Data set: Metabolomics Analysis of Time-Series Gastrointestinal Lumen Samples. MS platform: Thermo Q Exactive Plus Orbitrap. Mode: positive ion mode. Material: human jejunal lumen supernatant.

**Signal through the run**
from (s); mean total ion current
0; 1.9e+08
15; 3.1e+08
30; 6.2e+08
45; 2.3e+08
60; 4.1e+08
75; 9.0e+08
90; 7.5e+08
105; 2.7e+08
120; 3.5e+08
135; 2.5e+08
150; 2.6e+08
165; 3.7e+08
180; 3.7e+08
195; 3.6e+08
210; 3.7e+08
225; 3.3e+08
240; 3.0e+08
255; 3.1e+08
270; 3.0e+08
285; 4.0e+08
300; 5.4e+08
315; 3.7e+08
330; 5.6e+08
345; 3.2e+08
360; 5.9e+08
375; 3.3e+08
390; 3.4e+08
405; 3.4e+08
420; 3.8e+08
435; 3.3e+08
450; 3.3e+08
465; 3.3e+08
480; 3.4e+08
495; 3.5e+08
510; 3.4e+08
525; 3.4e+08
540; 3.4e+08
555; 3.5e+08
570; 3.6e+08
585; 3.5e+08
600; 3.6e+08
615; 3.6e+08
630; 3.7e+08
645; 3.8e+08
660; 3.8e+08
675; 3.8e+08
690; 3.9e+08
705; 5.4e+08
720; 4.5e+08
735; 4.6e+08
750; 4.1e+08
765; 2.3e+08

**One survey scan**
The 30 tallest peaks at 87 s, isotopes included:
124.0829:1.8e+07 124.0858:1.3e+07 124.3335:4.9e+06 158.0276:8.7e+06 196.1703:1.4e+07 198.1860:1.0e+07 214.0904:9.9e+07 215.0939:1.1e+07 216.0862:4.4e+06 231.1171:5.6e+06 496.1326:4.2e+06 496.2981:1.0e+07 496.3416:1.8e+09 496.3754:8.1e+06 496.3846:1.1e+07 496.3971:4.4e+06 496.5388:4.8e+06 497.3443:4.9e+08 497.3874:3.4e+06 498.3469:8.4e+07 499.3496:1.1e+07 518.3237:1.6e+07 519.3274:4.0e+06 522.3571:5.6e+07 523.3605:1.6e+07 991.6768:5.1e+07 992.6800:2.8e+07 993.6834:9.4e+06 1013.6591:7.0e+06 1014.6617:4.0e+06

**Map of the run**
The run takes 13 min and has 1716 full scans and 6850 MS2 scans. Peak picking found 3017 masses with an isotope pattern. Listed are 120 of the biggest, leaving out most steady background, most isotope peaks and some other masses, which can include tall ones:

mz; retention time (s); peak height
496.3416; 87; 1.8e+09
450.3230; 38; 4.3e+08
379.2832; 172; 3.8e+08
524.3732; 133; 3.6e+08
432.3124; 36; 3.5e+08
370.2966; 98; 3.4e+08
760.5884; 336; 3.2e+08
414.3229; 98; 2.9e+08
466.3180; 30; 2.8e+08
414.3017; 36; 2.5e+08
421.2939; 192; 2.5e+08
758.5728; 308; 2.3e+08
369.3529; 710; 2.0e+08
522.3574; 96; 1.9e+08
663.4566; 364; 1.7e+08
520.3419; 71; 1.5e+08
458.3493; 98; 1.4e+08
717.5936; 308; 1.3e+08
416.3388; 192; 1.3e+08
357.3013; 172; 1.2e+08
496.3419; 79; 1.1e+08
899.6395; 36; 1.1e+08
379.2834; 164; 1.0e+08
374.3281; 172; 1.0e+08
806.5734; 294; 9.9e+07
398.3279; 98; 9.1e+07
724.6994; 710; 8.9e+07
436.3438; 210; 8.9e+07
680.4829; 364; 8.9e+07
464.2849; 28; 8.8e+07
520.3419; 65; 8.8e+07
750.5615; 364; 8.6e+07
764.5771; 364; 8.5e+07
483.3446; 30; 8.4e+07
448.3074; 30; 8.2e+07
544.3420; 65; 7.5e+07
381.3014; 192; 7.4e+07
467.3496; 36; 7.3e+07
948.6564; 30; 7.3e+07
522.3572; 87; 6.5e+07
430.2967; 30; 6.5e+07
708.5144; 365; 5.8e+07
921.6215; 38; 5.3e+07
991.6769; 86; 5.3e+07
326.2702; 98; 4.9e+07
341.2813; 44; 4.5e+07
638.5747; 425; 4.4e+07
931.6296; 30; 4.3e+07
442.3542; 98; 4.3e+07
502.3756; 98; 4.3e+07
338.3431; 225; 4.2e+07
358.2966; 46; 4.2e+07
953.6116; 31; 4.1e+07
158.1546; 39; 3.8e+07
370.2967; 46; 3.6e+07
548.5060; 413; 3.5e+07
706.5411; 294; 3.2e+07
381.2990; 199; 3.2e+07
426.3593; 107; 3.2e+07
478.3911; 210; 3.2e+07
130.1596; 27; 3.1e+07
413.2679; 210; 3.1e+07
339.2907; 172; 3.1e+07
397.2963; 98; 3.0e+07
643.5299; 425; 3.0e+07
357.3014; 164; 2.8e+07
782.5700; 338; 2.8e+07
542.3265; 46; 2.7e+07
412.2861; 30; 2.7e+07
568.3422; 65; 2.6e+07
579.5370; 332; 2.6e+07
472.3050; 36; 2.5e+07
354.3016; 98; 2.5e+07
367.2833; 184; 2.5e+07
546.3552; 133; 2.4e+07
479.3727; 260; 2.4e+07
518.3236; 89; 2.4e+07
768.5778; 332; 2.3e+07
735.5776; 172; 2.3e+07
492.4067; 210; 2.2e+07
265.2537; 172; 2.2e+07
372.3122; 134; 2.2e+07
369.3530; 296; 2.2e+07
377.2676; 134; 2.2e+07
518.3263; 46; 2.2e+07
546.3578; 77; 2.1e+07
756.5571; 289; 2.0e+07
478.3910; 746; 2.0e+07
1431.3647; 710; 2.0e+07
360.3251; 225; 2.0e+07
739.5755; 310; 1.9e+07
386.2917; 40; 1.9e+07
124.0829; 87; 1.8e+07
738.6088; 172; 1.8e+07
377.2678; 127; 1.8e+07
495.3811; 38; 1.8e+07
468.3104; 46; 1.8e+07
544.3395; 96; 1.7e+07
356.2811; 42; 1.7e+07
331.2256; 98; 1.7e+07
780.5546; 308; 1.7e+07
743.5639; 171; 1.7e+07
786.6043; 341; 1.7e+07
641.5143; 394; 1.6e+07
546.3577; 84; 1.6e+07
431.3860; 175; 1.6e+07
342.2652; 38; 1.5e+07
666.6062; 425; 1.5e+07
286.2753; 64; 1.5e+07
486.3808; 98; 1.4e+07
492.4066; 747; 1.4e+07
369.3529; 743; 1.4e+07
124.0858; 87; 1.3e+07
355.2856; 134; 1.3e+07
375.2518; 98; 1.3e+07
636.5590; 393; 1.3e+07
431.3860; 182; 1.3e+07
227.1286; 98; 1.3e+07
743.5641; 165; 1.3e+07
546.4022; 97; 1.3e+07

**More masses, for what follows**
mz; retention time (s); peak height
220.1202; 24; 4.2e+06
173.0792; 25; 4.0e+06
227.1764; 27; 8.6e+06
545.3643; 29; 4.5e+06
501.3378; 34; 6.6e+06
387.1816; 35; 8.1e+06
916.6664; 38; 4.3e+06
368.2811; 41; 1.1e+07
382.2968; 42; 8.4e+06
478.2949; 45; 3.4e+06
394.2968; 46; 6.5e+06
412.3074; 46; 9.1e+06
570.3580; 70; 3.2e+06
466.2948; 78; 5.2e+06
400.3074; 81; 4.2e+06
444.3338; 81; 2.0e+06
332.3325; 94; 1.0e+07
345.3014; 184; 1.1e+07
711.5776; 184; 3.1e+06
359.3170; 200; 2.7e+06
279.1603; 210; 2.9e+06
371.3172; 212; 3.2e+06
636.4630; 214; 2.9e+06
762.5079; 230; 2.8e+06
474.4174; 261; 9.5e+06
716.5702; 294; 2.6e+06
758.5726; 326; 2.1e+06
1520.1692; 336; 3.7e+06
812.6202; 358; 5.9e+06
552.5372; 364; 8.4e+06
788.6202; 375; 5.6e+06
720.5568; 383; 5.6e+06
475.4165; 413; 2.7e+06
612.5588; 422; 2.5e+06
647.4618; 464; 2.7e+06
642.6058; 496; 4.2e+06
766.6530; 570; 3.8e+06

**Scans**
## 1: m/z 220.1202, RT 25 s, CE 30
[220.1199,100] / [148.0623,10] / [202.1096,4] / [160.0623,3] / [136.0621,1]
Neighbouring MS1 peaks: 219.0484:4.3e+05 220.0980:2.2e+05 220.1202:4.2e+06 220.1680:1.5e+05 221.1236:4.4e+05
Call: [M+H]+ of C10H13N5O, probably Zeatin, CC(=CCNc1nc[nH]c2ncnc1-2)CO.
Fragment ions: 136.0621 C5H6N5+ protonated adenine; 148.0623 C6H6N5+ (C4H8O lost); 160.0623 C7H6N5+ (C3H8O lost); 202.1096 C10H12N5+ (H2O lost); 220.1199 C10H14N5O+ (precursor)
Possible structures for C10H13N5O [M+H]+ (probability): 75% Zeatin, CC(=CCNc1nc[nH]c2ncnc1-2)CO; 10% 3-ethyl-1-(7H-purin-6-yl)azetidin-3-ol, CCC1(O)CN(c2ncnc3nc[nH]c23)C1; 15% none of these

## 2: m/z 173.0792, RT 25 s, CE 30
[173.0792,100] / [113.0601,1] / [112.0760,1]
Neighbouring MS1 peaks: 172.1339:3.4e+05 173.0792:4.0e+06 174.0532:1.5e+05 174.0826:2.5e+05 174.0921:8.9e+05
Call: [M+Na]+ of C6H14O4, probably Triethylene glycol, OCCOCCOCCO. Likely class: Organooxygen compounds. Another ion of the same compound would help confirm this.
Fragment ions: 113.0601 C6H9O2+; 173.0792 C6H14NaO4+ (precursor)

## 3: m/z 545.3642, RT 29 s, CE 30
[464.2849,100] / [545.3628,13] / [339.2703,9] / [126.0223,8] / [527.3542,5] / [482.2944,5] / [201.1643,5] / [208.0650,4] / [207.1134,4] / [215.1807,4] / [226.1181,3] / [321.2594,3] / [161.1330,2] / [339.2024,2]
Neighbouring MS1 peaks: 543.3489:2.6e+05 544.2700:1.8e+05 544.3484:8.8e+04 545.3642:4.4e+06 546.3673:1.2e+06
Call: [M+NH4]+ of C28H49NO6S; a weak lead is CCOC1CCC2(C)C(C1)CC(O)C1C2CCC2(C)C(C(C)CCC(=O)NCCS(=O)(=O)O)CCC12 or something close to it. Likely class: Steroids and steroid derivatives.
Fragment ions: 126.0223 C2H8NO3S+; 201.1643 C15H21+; 464.2849 C26H42NO4S+; 482.2944 C26H44NO5S+; 527.3542 C28H51N2O5S+ (H2O lost); 545.3628 C28H53N2O6S+ (precursor)
Possible structures for C28H49NO6S [M+NH4]+ (probability): 38% CCOC1CCC2(C)C(C1)CC(O)C1C2CCC2(C)C(C(C)CCC(=O)NCCS(=O)(=O)O)CCC12; 25% CCOC1CC2CC(O)CCC2(C)C2CCC3(C)C(C(C)CCC(=O)NCCS(=O)(=O)O)CCC3C12; 8% COC1CCC2(C)C(C1)CC(OC)C1C2CCC2(C)C(C(C)CCC(=O)NCCS(=O)(=O)O)CCC12; 29% none of these

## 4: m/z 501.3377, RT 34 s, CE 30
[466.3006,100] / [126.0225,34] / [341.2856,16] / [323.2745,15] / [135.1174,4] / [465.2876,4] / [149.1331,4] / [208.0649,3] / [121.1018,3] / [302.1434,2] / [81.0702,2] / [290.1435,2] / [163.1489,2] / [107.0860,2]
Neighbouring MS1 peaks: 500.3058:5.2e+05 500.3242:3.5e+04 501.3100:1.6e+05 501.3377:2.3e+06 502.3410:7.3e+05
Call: [M+NH4]+ of C26H45NO5S, probably Taurolithocholic acid, CC(CCC(=O)NCCS(=O)(=O)O)C1CCC2C3CCC4CC(O)CCC4(C)C3CCC12C. Likely class: Steroids and steroid derivatives.
Fragment ions: 126.0225 C2H8NO3S+; 135.1174 C10H15+; 323.2745 C24H35+; 341.2856 C24H37O+; 466.3006 C26H44NO4S+ (H2O + NH3 lost)
Possible structures for C26H45NO5S [M+NH4]+ (probability): 74% Taurolithocholic acid, CC(CCC(=O)NCCS(=O)(=O)O)C1CCC2C3CCC4CC(O)CCC4(C)C3CCC12C; 26% none of these

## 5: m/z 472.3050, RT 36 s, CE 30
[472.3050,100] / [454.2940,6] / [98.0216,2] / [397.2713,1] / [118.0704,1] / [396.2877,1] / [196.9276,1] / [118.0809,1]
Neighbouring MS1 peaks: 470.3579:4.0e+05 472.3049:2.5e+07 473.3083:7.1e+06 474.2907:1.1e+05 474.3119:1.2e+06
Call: Tentatively glycodeoxycholic acid, CC(CCC(=O)NCC(=O)O)C1CCC2C3CCC4CC(O)CCC4(C)C3CC(O)C12C (C26H43NO5, [M+Na]+). Likely class: Steroids and steroid derivatives.
Fragment ions: 98.0216 C2H5NNaO2+; 396.2877 C24H39NNaO2+ (C2H4O3 lost); 454.2940 C26H41NNaO4+ (H2O lost); 472.3050 C26H43NNaO5+ (precursor)
Possible structures for C26H43NO5 [M+Na]+ (probability): 54% glycodeoxycholic acid, CC(CCC(=O)NCC(=O)O)C1CCC2C3CCC4CC(O)CCC4(C)C3CC(O)C12C; 7% Glycoursodeoxycholic acid, CC(CCC(=O)NCC(=O)O)C1CCC2C3C(O)CC4CC(O)CCC4(C)C3CCC12C; 4% Glycohyodeoxycholic acid, CC(CCC(=O)NCC(=O)O)C1CCC2C3CC(O)C4CC(O)CCC4(C)C3CCC12C; 35% none of these

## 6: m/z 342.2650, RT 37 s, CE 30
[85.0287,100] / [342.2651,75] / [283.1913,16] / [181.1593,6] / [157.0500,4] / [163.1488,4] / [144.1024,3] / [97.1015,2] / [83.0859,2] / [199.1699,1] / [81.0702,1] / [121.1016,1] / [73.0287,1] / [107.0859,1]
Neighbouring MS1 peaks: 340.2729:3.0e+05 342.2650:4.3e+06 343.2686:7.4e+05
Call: Lipid: CAR 12:1 (C19H35NO4, [M+H]+).
Fragment ions: 85.0287 C4H5O2+; 157.0500 C7H9O4+; 163.1488 C12H19+; 181.1593 C12H21O+; 283.1913 C16H27O4+ (C3H9N lost); 342.2651 C19H36NO4+ (precursor)

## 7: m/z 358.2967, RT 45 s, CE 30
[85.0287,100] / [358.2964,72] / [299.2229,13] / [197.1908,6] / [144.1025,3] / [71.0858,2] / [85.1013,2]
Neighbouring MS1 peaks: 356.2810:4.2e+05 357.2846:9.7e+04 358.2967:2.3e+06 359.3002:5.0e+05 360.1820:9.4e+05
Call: Fragments are those of a acylcarnitine. Mass fits CAR 13:0, C20H39NO4, as [M+H]+.
Fragment ions: 85.0287 C4H5O2+; 197.1908 C13H25O+; 299.2229 C17H31O4+ (C3H9N lost); 358.2964 C20H40NO4+ (precursor)

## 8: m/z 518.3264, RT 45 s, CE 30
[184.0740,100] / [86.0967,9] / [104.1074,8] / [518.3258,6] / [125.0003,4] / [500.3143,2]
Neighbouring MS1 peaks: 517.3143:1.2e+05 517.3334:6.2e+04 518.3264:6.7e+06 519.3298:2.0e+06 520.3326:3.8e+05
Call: [M+H]+ of LPC 18:3, C26H48NO7P (rule-based lipid annotation). Double-bond position and branching are not determined.
Fragment ions: 86.0967 C5H12N+; 104.1074 C5H14NO+; 184.0740 C5H15NO4P+; 518.3258 C26H49NO7P+ (precursor)

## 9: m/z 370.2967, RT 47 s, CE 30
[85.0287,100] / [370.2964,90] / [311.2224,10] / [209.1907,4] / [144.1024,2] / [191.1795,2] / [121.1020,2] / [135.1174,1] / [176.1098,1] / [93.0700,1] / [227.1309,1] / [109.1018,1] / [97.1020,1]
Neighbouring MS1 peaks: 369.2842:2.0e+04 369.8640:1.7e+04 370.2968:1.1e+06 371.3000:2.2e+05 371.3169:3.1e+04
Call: [M+H]+ of CAR 14:1, C21H39NO4 (rule-based lipid annotation).
Fragment ions: 85.0287 C4H5O2+; 209.1907 C14H25O+; 311.2224 C18H31O4+ (C3H9N lost); 370.2964 C21H40NO4+ (precursor)

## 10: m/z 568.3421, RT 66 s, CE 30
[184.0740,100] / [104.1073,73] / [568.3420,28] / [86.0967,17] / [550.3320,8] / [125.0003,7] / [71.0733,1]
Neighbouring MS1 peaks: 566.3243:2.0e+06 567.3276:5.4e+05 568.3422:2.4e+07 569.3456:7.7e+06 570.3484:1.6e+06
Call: Fragments are those of a lysophosphatidylcholine. Mass fits LPC 22:6, C30H50NO7P, as [M+H]+.
Fragment ions: 86.0967 C5H12N+; 104.1073 C5H14NO+; 125.0003 C2H6O4P+; 184.0740 C5H15NO4P+; 550.3320 C30H49NO6P+ (H2O lost); 568.3420 C30H51NO7P+ (precursor)

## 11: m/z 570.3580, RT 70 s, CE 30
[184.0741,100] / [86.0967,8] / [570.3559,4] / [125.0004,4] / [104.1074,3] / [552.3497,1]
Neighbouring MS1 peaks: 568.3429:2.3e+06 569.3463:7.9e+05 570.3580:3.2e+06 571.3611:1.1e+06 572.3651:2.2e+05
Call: LPC 22:5, C30H52NO7P, [M+H]+; lysophosphatidylcholine by its class-specific fragments.
Fragment ions: 86.0967 C5H12N+; 125.0004 C2H6O4P+; 184.0741 C5H15NO4P+; 570.3559 C30H53NO7P+ (precursor)

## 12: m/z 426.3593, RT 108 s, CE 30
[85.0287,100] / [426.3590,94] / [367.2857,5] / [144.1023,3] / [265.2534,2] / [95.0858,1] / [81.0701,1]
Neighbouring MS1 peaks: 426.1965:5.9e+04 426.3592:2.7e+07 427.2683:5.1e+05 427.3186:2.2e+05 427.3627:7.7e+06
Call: Lipid: CAR 18:1 (C25H47NO4, [M+H]+). Double-bond position and branching are not determined.
Fragment ions: 85.0287 C4H5O2+; 367.2857 C22H39O4+ (C3H9N lost); 426.3590 C25H48NO4+ (precursor)

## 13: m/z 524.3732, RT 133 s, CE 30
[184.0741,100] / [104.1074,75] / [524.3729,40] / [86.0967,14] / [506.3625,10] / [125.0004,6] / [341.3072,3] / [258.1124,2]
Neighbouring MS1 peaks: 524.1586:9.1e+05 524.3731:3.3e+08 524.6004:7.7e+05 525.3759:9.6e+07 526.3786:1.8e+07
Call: [M+H]+ of LPC 18:0, C26H54NO7P (rule-based lipid annotation).
Fragment ions: 86.0967 C5H12N+; 104.1074 C5H14NO+; 125.0004 C2H6O4P+; 184.0741 C5H15NO4P+; 506.3625 C26H53NO6P+ (H2O lost); 524.3729 C26H55NO7P+ (precursor)

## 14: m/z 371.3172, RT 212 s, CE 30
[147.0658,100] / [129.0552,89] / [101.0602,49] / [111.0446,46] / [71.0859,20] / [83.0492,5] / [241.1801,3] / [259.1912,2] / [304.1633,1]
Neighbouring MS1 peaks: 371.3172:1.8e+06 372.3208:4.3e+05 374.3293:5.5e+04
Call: C22H42O4, seen as [M+H]+. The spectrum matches Di(2-ethylhexyl) adipate, CCCCC(CC)COC(=O)CCCCC(=O)OCC(CC)CCCC (MSI level 2). Compound class: Lipids and lipid-like molecules > Fatty Acyls.
Fragment ions: 71.0859 C5H11+; 101.0602 C5H9O2+; 111.0446 C6H7O2+; 129.0552 C6H9O3+; 147.0658 C6H11O4+; 241.1801 C14H25O3+; 259.1912 C14H27O4+

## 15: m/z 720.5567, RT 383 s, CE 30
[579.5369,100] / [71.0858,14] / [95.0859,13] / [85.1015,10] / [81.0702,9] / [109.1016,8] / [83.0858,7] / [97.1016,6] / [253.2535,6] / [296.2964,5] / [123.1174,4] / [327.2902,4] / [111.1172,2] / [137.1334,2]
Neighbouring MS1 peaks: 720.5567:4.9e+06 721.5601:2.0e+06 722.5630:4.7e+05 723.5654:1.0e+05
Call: Fragments are those of a phosphatidylethanolamine. Mass fits PE 34:0, C39H78NO8P, as [M+H]+. Sum composition; the individual chains are not resolved.
Fragment ions: 71.0858 C5H11+; 81.0702 C6H9+; 83.0858 C6H11+; 85.1015 C6H13+; 95.0859 C7H11+; 97.1016 C7H13+; 109.1016 C8H13+; 253.2535 C17H33O+; 296.2964 C19H38NO+; 579.5369 C37H71O4+

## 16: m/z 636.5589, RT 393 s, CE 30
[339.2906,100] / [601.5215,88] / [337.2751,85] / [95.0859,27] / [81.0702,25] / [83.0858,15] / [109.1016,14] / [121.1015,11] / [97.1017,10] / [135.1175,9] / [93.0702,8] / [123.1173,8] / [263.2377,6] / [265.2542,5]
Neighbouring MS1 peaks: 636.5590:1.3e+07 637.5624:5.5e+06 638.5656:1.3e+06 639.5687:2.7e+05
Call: The fragments point to diacylglycerol: DG 18:1_18:2, C39H70O5, [M+NH4]+.
Fragment ions: 81.0702 C6H9+; 83.0858 C6H11+; 93.0702 C7H9+; 95.0859 C7H11+; 97.1017 C7H13+; 109.1016 C8H13+; 121.1015 C9H13+; 123.1173 C9H15+; 135.1175 C10H15+; 263.2377 C18H31O+; 265.2542 C18H33O+; 337.2751 C21H37O3+; 339.2906 C21H39O3+; 601.5215 C39H69O4+ (H2O + NH3 lost)

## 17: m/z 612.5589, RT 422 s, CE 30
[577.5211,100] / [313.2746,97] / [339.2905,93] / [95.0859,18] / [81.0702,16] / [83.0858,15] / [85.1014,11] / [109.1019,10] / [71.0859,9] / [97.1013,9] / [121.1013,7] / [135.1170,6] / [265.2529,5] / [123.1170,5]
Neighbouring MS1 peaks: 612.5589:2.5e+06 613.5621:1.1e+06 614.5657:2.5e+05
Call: DG 16:0_18:1, C37H70O5, [M+NH4]+; diacylglycerol by its class-specific fragments. Chain lengths come from the fragments; sn-positions and double-bond positions are open.
Fragment ions: 71.0859 C5H11+; 81.0702 C6H9+; 83.0858 C6H11+; 85.1014 C6H13+; 95.0859 C7H11+; 97.1013 C7H13+; 109.1019 C8H13+; 121.1013 C9H13+; 123.1170 C9H15+; 135.1170 C10H15+; 265.2529 C18H33O+; 313.2746 C19H37O3+; 339.2905 C21H39O3+; 577.5211 C37H69O4+ (H2O + NH3 lost)

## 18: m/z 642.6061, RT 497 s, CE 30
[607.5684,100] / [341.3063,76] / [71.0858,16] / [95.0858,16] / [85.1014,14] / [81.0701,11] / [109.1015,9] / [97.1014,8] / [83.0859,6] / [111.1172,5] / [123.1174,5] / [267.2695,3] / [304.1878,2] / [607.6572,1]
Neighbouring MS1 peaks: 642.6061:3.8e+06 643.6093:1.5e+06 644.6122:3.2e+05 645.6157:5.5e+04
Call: DG 18:0_18:0, C39H76O5, [M+NH4]+; diacylglycerol by its class-specific fragments.
Fragment ions: 71.0858 C5H11+; 81.0701 C6H9+; 83.0859 C6H11+; 85.1014 C6H13+; 95.0858 C7H11+; 97.1014 C7H13+; 109.1015 C8H13+; 111.1172 C8H15+; 123.1174 C9H15+; 341.3063 C21H41O3+; 607.5684 C39H75O4+ (H2O + NH3 lost)

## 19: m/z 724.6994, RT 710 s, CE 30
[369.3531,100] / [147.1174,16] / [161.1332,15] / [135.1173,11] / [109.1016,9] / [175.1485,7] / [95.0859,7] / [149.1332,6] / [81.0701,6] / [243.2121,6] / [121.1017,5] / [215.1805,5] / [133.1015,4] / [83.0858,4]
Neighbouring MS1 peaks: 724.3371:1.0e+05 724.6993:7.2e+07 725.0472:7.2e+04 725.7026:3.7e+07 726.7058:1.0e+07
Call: [M+NH4]+ of CE 22:1, C49H86O2 (rule-based lipid annotation). Double-bond position and branching are not determined.
Fragment ions: 81.0701 C6H9+; 83.0858 C6H11+; 95.0859 C7H11+; 109.1016 C8H13+; 121.1017 C9H13+; 133.1015 C10H13+; 135.1173 C10H15+; 147.1174 C11H15+; 149.1332 C11H17+; 161.1332 C12H17+; 175.1485 C13H19+; 215.1805 C16H23+; 243.2121 C18H27+; 369.3531 C27H45+

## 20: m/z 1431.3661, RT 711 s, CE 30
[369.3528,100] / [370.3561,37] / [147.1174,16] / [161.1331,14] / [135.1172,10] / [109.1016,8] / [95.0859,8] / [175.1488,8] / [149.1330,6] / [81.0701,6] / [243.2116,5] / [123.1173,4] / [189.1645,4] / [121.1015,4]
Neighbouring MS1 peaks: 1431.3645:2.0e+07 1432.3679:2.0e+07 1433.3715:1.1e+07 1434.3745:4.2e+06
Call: Appears at about the same time as scan 19, and the two masses fit one molecule, C49H86O2, as [M+NH4]+ there and [2M+NH4]+ here. Tentatively the lipid CE 22:1 (C49H86O2, [2M+NH4]+). Another ion of the same compound would help confirm this.
Fragment ions: 81.0701 C6H9+; 95.0859 C7H11+; 109.1016 C8H13+; 121.1015 C9H13+; 123.1173 C9H15+; 135.1172 C10H15+; 147.1174 C11H15+; 149.1330 C11H17+; 161.1331 C12H17+; 175.1488 C13H19+; 189.1645 C14H21+; 243.2116 C18H27+; 369.3528 C27H45+

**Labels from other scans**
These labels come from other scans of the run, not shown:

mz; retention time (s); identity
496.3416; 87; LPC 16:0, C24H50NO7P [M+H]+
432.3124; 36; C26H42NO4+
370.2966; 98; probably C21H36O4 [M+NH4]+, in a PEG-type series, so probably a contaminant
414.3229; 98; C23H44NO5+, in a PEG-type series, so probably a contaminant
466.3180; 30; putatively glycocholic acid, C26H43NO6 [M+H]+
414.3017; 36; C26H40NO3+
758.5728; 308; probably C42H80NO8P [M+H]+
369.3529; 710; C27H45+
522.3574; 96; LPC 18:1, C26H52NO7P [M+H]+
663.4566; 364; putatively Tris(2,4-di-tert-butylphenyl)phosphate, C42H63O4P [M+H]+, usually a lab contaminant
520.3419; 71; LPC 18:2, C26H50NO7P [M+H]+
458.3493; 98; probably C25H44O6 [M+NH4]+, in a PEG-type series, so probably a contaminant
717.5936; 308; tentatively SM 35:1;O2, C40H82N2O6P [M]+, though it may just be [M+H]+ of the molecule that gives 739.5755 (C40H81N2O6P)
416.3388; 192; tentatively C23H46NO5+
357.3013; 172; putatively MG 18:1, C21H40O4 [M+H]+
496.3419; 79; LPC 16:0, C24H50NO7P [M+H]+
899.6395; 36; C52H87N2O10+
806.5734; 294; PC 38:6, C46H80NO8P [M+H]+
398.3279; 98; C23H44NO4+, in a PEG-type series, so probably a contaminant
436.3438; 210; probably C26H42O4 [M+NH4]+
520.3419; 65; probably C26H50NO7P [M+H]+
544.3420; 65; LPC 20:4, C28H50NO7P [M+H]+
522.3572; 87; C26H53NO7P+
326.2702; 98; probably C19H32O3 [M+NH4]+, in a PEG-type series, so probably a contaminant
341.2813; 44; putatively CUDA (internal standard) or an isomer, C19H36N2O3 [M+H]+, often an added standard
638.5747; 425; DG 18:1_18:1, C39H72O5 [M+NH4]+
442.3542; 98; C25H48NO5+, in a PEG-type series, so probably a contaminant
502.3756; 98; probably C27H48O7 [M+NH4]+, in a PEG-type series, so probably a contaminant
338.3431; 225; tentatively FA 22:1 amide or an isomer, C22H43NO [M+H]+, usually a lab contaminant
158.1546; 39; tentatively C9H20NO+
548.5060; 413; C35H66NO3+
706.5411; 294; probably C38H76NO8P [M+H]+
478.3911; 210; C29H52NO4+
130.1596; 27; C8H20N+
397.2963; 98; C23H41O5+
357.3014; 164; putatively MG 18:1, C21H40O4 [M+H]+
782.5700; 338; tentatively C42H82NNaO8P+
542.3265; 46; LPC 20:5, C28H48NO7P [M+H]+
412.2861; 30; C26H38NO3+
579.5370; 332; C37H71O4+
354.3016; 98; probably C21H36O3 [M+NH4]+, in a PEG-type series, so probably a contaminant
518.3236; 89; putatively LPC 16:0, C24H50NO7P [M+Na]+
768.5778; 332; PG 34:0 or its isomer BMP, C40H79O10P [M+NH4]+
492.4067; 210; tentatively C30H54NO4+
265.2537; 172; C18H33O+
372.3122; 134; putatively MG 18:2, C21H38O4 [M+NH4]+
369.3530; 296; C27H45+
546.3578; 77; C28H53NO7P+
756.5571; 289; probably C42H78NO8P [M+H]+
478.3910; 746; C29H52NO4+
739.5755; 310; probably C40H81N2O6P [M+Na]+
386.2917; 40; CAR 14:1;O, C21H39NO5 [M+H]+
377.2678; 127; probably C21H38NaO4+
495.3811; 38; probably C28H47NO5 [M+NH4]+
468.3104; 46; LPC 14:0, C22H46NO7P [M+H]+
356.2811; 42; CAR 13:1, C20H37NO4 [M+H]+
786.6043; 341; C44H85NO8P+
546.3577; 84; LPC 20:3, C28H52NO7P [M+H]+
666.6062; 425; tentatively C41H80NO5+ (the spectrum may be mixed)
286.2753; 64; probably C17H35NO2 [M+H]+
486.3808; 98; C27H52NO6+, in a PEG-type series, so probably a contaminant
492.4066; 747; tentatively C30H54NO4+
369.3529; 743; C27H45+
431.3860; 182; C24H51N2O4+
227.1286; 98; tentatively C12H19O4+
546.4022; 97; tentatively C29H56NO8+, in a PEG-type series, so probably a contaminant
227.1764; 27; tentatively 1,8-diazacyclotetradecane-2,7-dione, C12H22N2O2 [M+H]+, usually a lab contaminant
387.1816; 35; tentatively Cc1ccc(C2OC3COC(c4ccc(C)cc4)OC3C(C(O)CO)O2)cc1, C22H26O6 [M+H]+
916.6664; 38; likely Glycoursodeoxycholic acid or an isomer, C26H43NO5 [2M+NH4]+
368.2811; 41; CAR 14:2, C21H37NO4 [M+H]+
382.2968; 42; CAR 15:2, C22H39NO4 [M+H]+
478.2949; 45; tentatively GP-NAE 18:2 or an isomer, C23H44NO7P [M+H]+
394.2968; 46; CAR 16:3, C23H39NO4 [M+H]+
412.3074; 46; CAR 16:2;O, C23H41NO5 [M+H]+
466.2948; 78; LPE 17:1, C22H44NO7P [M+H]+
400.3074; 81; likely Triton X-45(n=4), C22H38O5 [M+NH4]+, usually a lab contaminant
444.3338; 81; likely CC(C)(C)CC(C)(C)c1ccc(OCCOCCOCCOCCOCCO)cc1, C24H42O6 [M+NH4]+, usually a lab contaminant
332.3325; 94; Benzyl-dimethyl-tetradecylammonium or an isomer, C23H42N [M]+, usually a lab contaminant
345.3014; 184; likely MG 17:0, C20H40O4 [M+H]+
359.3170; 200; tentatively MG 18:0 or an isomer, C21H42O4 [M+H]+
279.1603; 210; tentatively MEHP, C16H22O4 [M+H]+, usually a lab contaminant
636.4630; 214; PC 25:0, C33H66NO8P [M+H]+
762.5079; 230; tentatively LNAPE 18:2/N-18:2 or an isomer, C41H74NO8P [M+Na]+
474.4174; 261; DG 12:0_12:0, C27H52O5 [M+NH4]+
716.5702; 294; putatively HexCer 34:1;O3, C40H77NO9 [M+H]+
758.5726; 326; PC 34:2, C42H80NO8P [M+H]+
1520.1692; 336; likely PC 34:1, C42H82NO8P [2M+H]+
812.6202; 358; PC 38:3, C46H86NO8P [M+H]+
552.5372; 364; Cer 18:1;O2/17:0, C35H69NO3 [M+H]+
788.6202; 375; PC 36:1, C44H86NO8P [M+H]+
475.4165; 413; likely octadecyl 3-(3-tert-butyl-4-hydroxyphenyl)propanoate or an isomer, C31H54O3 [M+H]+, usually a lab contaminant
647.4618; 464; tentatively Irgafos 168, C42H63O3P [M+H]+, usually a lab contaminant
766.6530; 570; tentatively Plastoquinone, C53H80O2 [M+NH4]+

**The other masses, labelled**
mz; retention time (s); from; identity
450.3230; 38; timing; probably [M+H]+ of the molecule that gives 916.6664 (likely Glycoursodeoxycholic acid or an isomer)
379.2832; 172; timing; probably [M+Na]+ of the molecule that gives 357.3013 (putatively MG 18:1)
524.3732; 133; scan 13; LPC 18:0, C26H54NO7P [M+H]+
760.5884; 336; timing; probably [M+H]+ of the molecule that gives 1520.1692 (likely PC 34:1)
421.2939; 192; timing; probably [M+Na]+ of the molecule that gives 416.3388 (tentatively C23H42O5)
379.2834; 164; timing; probably [M+Na]+ of the molecule that gives 357.3014 (putatively MG 18:1)
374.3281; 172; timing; probably [M+NH4]+ of the molecule that gives 357.3013 (putatively MG 18:1)
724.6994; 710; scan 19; CE 22:1, C49H86O2 [M+NH4]+
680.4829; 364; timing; probably [M+NH4]+ of the molecule that gives 663.4566 (putatively Tris(2,4-di-tert-butylphenyl)phosphate), usually a lab contaminant
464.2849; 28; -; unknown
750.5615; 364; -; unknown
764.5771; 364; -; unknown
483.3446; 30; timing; probably [M+NH4]+ of the molecule that gives 466.3180 (putatively glycocholic acid)
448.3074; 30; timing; probably [M+H-H2O]+ of the molecule that gives 466.3180 (putatively glycocholic acid)
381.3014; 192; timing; probably [M+H-H2O]+ of the molecule that gives 416.3388 (tentatively C23H42O5)
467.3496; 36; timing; probably [M+NH4]+ of the molecule that gives 472.3050 (tentatively glycodeoxycholic acid)
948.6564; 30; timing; probably [2M+NH4]+ of the molecule that gives 466.3180 (putatively glycocholic acid)
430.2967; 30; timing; probably [M+H-2H2O]+ of the molecule that gives 466.3180 (putatively glycocholic acid)
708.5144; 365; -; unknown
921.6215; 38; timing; probably [2M+Na]+ of the molecule that gives 916.6664 (likely Glycoursodeoxycholic acid or an isomer)
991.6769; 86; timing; probably [2M+H]+ of the molecule that gives 496.3416 (LPC 16:0)
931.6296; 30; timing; probably [2M+H]+ of the molecule that gives 466.3180 (putatively glycocholic acid)
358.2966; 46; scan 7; CAR 13:0, C20H39NO4 [M+H]+
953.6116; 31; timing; probably [2M+Na]+ of the molecule that gives 466.3180 (putatively glycocholic acid)
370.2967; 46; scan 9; CAR 14:1, C21H39NO4 [M+H]+
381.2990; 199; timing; probably [M+Na]+ of the molecule that gives 359.3170 (tentatively MG 18:0 or an isomer)
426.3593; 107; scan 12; CAR 18:1, C25H47NO4 [M+H]+
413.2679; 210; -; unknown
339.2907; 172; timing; probably [M+H-H2O]+ of the molecule that gives 357.3013 (putatively MG 18:1)
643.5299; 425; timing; probably [M+Na]+ of the molecule that gives 638.5747 (DG 18:1_18:1)
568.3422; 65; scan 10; LPC 22:6, C30H50NO7P [M+H]+
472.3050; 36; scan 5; tentatively glycodeoxycholic acid, C26H43NO5 [M+Na]+
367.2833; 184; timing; probably [M+Na]+ of the molecule that gives 345.3014 (likely MG 17:0)
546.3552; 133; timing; probably [M+Na]+ of the molecule that gives 524.3732 (LPC 18:0)
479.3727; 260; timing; probably [M+Na]+ of the molecule that gives 474.4174 (DG 12:0_12:0)
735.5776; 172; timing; probably [2M+Na]+ of the molecule that gives 357.3013 (putatively MG 18:1)
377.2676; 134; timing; probably [M+Na]+ of the molecule that gives 372.3122 (putatively MG 18:2)
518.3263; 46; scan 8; LPC 18:3, C26H48NO7P [M+H]+
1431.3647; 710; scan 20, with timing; probably [2M+NH4]+ of the molecule that gives 724.6994 (CE 22:1)
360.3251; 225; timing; probably [M+Na]+ of the molecule that gives 338.3431 (tentatively FA 22:1 amide or an isomer), usually a lab contaminant
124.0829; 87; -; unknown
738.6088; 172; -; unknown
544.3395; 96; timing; probably [M+Na]+ of the molecule that gives 522.3574 (LPC 18:1)
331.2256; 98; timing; probably [M+Na]+ of the molecule that gives 326.2702 (C19H32O3), in a PEG-type series, so probably a contaminant
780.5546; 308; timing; probably [M+Na]+ of the molecule that gives 758.5728 (C42H80NO8P)
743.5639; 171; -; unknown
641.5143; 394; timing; probably [M+Na]+ of the molecule that gives 636.5590 (DG 18:1_18:2)
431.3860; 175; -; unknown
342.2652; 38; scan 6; CAR 12:1, C19H35NO4 [M+H]+
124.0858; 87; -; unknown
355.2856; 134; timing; probably [M+H]+ of the molecule that gives 372.3122 (putatively MG 18:2)
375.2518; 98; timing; probably [M+Na]+ of the molecule that gives 370.2966 (C21H36O4), in a PEG-type series, so probably a contaminant
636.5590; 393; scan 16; DG 18:1_18:2, C39H70O5 [M+NH4]+
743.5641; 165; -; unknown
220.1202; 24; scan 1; likely Zeatin, C10H13N5O [M+H]+
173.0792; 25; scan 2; likely Triethylene glycol, C6H14O4 [M+Na]+, usually a lab contaminant
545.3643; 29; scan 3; tentatively CCOC1CCC2(C)C(C1)CC(O)C1C2CCC2(C)C(C(C)CCC(=O)NCCS(=O)(=O)O)CCC12 or an isomer, C28H49NO6S [M+NH4]+
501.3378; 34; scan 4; likely Taurolithocholic acid, C26H45NO5S [M+NH4]+
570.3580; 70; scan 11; LPC 22:5, C30H52NO7P [M+H]+
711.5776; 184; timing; probably [2M+Na]+ of the molecule that gives 345.3014 (likely MG 17:0)
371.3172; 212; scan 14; putatively Di(2-ethylhexyl) adipate, C22H42O4 [M+H]+, usually a lab contaminant
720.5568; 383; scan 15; PE 34:0, C39H78NO8P [M+H]+
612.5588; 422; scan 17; DG 16:0_18:1, C37H70O5 [M+NH4]+
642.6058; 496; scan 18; DG 18:0_18:0, C39H76O5 [M+NH4]+

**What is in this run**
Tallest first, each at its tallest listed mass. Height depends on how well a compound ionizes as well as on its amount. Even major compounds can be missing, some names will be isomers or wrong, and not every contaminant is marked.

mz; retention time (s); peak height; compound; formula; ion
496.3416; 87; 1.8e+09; LPC 16:0; C24H50NO7P; [M+H]+
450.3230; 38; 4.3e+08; likely Glycoursodeoxycholic acid or an isomer; C26H43NO5; probably [M+H]+
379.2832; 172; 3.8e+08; putatively MG 18:1; C21H40O4; probably [M+Na]+
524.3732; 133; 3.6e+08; LPC 18:0; C26H54NO7P; [M+H]+
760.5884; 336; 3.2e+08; likely PC 34:1; C42H82NO8P; probably [M+H]+
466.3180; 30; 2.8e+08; putatively glycocholic acid; C26H43NO6; [M+H]+
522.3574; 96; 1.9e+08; LPC 18:1; C26H52NO7P; [M+H]+
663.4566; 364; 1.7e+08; putatively Tris(2,4-di-tert-butylphenyl)phosphate, usually a lab contaminant; C42H63O4P; [M+H]+
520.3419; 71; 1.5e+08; LPC 18:2; C26H50NO7P; [M+H]+
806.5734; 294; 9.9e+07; PC 38:6; C46H80NO8P; [M+H]+
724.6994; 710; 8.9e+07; CE 22:1; C49H86O2; [M+NH4]+
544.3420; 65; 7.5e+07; LPC 20:4; C28H50NO7P; [M+H]+
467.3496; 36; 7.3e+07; tentatively glycodeoxycholic acid; C26H43NO5; probably [M+NH4]+
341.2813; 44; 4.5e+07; putatively CUDA (internal standard) or an isomer, often an added standard; C19H36N2O3; [M+H]+
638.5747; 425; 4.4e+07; DG 18:1_18:1; C39H72O5; [M+NH4]+
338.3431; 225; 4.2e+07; tentatively FA 22:1 amide or an isomer, usually a lab contaminant; C22H43NO; [M+H]+
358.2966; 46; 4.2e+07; CAR 13:0; C20H39NO4; [M+H]+
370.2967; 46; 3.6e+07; CAR 14:1; C21H39NO4; [M+H]+
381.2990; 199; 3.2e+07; tentatively MG 18:0 or an isomer; C21H42O4; probably [M+Na]+
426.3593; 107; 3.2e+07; CAR 18:1; C25H47NO4; [M+H]+
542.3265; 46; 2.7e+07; LPC 20:5; C28H48NO7P; [M+H]+
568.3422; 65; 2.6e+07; LPC 22:6; C30H50NO7P; [M+H]+
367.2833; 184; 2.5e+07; likely MG 17:0; C20H40O4; probably [M+Na]+
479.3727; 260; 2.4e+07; DG 12:0_12:0; C27H52O5; probably [M+Na]+
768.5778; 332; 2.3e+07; PG 34:0 or its isomer BMP; C40H79O10P; [M+NH4]+
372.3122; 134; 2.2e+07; putatively MG 18:2; C21H38O4; [M+NH4]+
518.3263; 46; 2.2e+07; LPC 18:3; C26H48NO7P; [M+H]+
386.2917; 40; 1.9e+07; CAR 14:1;O; C21H39NO5; [M+H]+
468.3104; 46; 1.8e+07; LPC 14:0; C22H46NO7P; [M+H]+
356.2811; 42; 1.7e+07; CAR 13:1; C20H37NO4; [M+H]+
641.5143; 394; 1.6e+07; DG 18:1_18:2; C39H70O5; probably [M+Na]+
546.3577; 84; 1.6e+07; LPC 20:3; C28H52NO7P; [M+H]+
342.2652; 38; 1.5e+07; CAR 12:1; C19H35NO4; [M+H]+
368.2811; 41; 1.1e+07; CAR 14:2; C21H37NO4; [M+H]+
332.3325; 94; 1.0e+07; Benzyl-dimethyl-tetradecylammonium or an isomer, usually a lab contaminant; C23H42N; [M]+
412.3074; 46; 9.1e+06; CAR 16:2;O; C23H41NO5; [M+H]+
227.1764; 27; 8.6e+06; tentatively 1,8-diazacyclotetradecane-2,7-dione, usually a lab contaminant; C12H22N2O2; [M+H]+
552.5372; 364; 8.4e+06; Cer 18:1;O2/17:0; C35H69NO3; [M+H]+
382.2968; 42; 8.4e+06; CAR 15:2; C22H39NO4; [M+H]+
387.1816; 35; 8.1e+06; tentatively Cc1ccc(C2OC3COC(c4ccc(C)cc4)OC3C(C(O)CO)O2)cc1; C22H26O6; [M+H]+
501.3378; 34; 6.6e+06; likely Taurolithocholic acid; C26H45NO5S; [M+NH4]+
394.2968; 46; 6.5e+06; CAR 16:3; C23H39NO4; [M+H]+
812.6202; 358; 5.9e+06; PC 38:3; C46H86NO8P; [M+H]+
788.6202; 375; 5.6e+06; PC 36:1; C44H86NO8P; [M+H]+
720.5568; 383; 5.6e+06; PE 34:0; C39H78NO8P; [M+H]+
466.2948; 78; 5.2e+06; LPE 17:1; C22H44NO7P; [M+H]+
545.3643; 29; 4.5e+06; tentatively CCOC1CCC2(C)C(C1)CC(O)C1C2CCC2(C)C(C(C)CCC(=O)NCCS(=O)(=O)O)CCC12 or an isomer; C28H49NO6S; [M+NH4]+
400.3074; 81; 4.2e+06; likely Triton X-45(n=4), usually a lab contaminant; C22H38O5; [M+NH4]+
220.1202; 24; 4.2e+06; likely Zeatin; C10H13N5O; [M+H]+
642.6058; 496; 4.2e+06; DG 18:0_18:0; C39H76O5; [M+NH4]+
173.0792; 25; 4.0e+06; likely Triethylene glycol, usually a lab contaminant; C6H14O4; [M+Na]+
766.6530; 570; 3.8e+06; tentatively Plastoquinone; C53H80O2; [M+NH4]+
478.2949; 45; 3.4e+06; tentatively GP-NAE 18:2 or an isomer; C23H44NO7P; [M+H]+
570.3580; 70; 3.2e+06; LPC 22:5; C30H52NO7P; [M+H]+
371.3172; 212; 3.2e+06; putatively Di(2-ethylhexyl) adipate, usually a lab contaminant; C22H42O4; [M+H]+
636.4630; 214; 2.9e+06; PC 25:0; C33H66NO8P; [M+H]+
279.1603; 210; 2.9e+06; tentatively MEHP, usually a lab contaminant; C16H22O4; [M+H]+
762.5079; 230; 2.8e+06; tentatively LNAPE 18:2/N-18:2 or an isomer; C41H74NO8P; [M+Na]+
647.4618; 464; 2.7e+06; tentatively Irgafos 168, usually a lab contaminant; C42H63O3P; [M+H]+
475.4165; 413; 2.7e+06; likely octadecyl 3-(3-tert-butyl-4-hydroxyphenyl)propanoate or an isomer, usually a lab contaminant; C31H54O3; [M+H]+
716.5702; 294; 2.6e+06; putatively HexCer 34:1;O3; C40H77NO9; [M+H]+
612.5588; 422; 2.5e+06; DG 16:0_18:1; C37H70O5; [M+NH4]+
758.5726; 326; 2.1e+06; PC 34:2; C42H80NO8P; [M+H]+
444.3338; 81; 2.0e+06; likely CC(C)(C)CC(C)(C)c1ccc(OCCOCCOCCOCCOCCO)cc1, usually a lab contaminant; C24H42O6; [M+NH4]+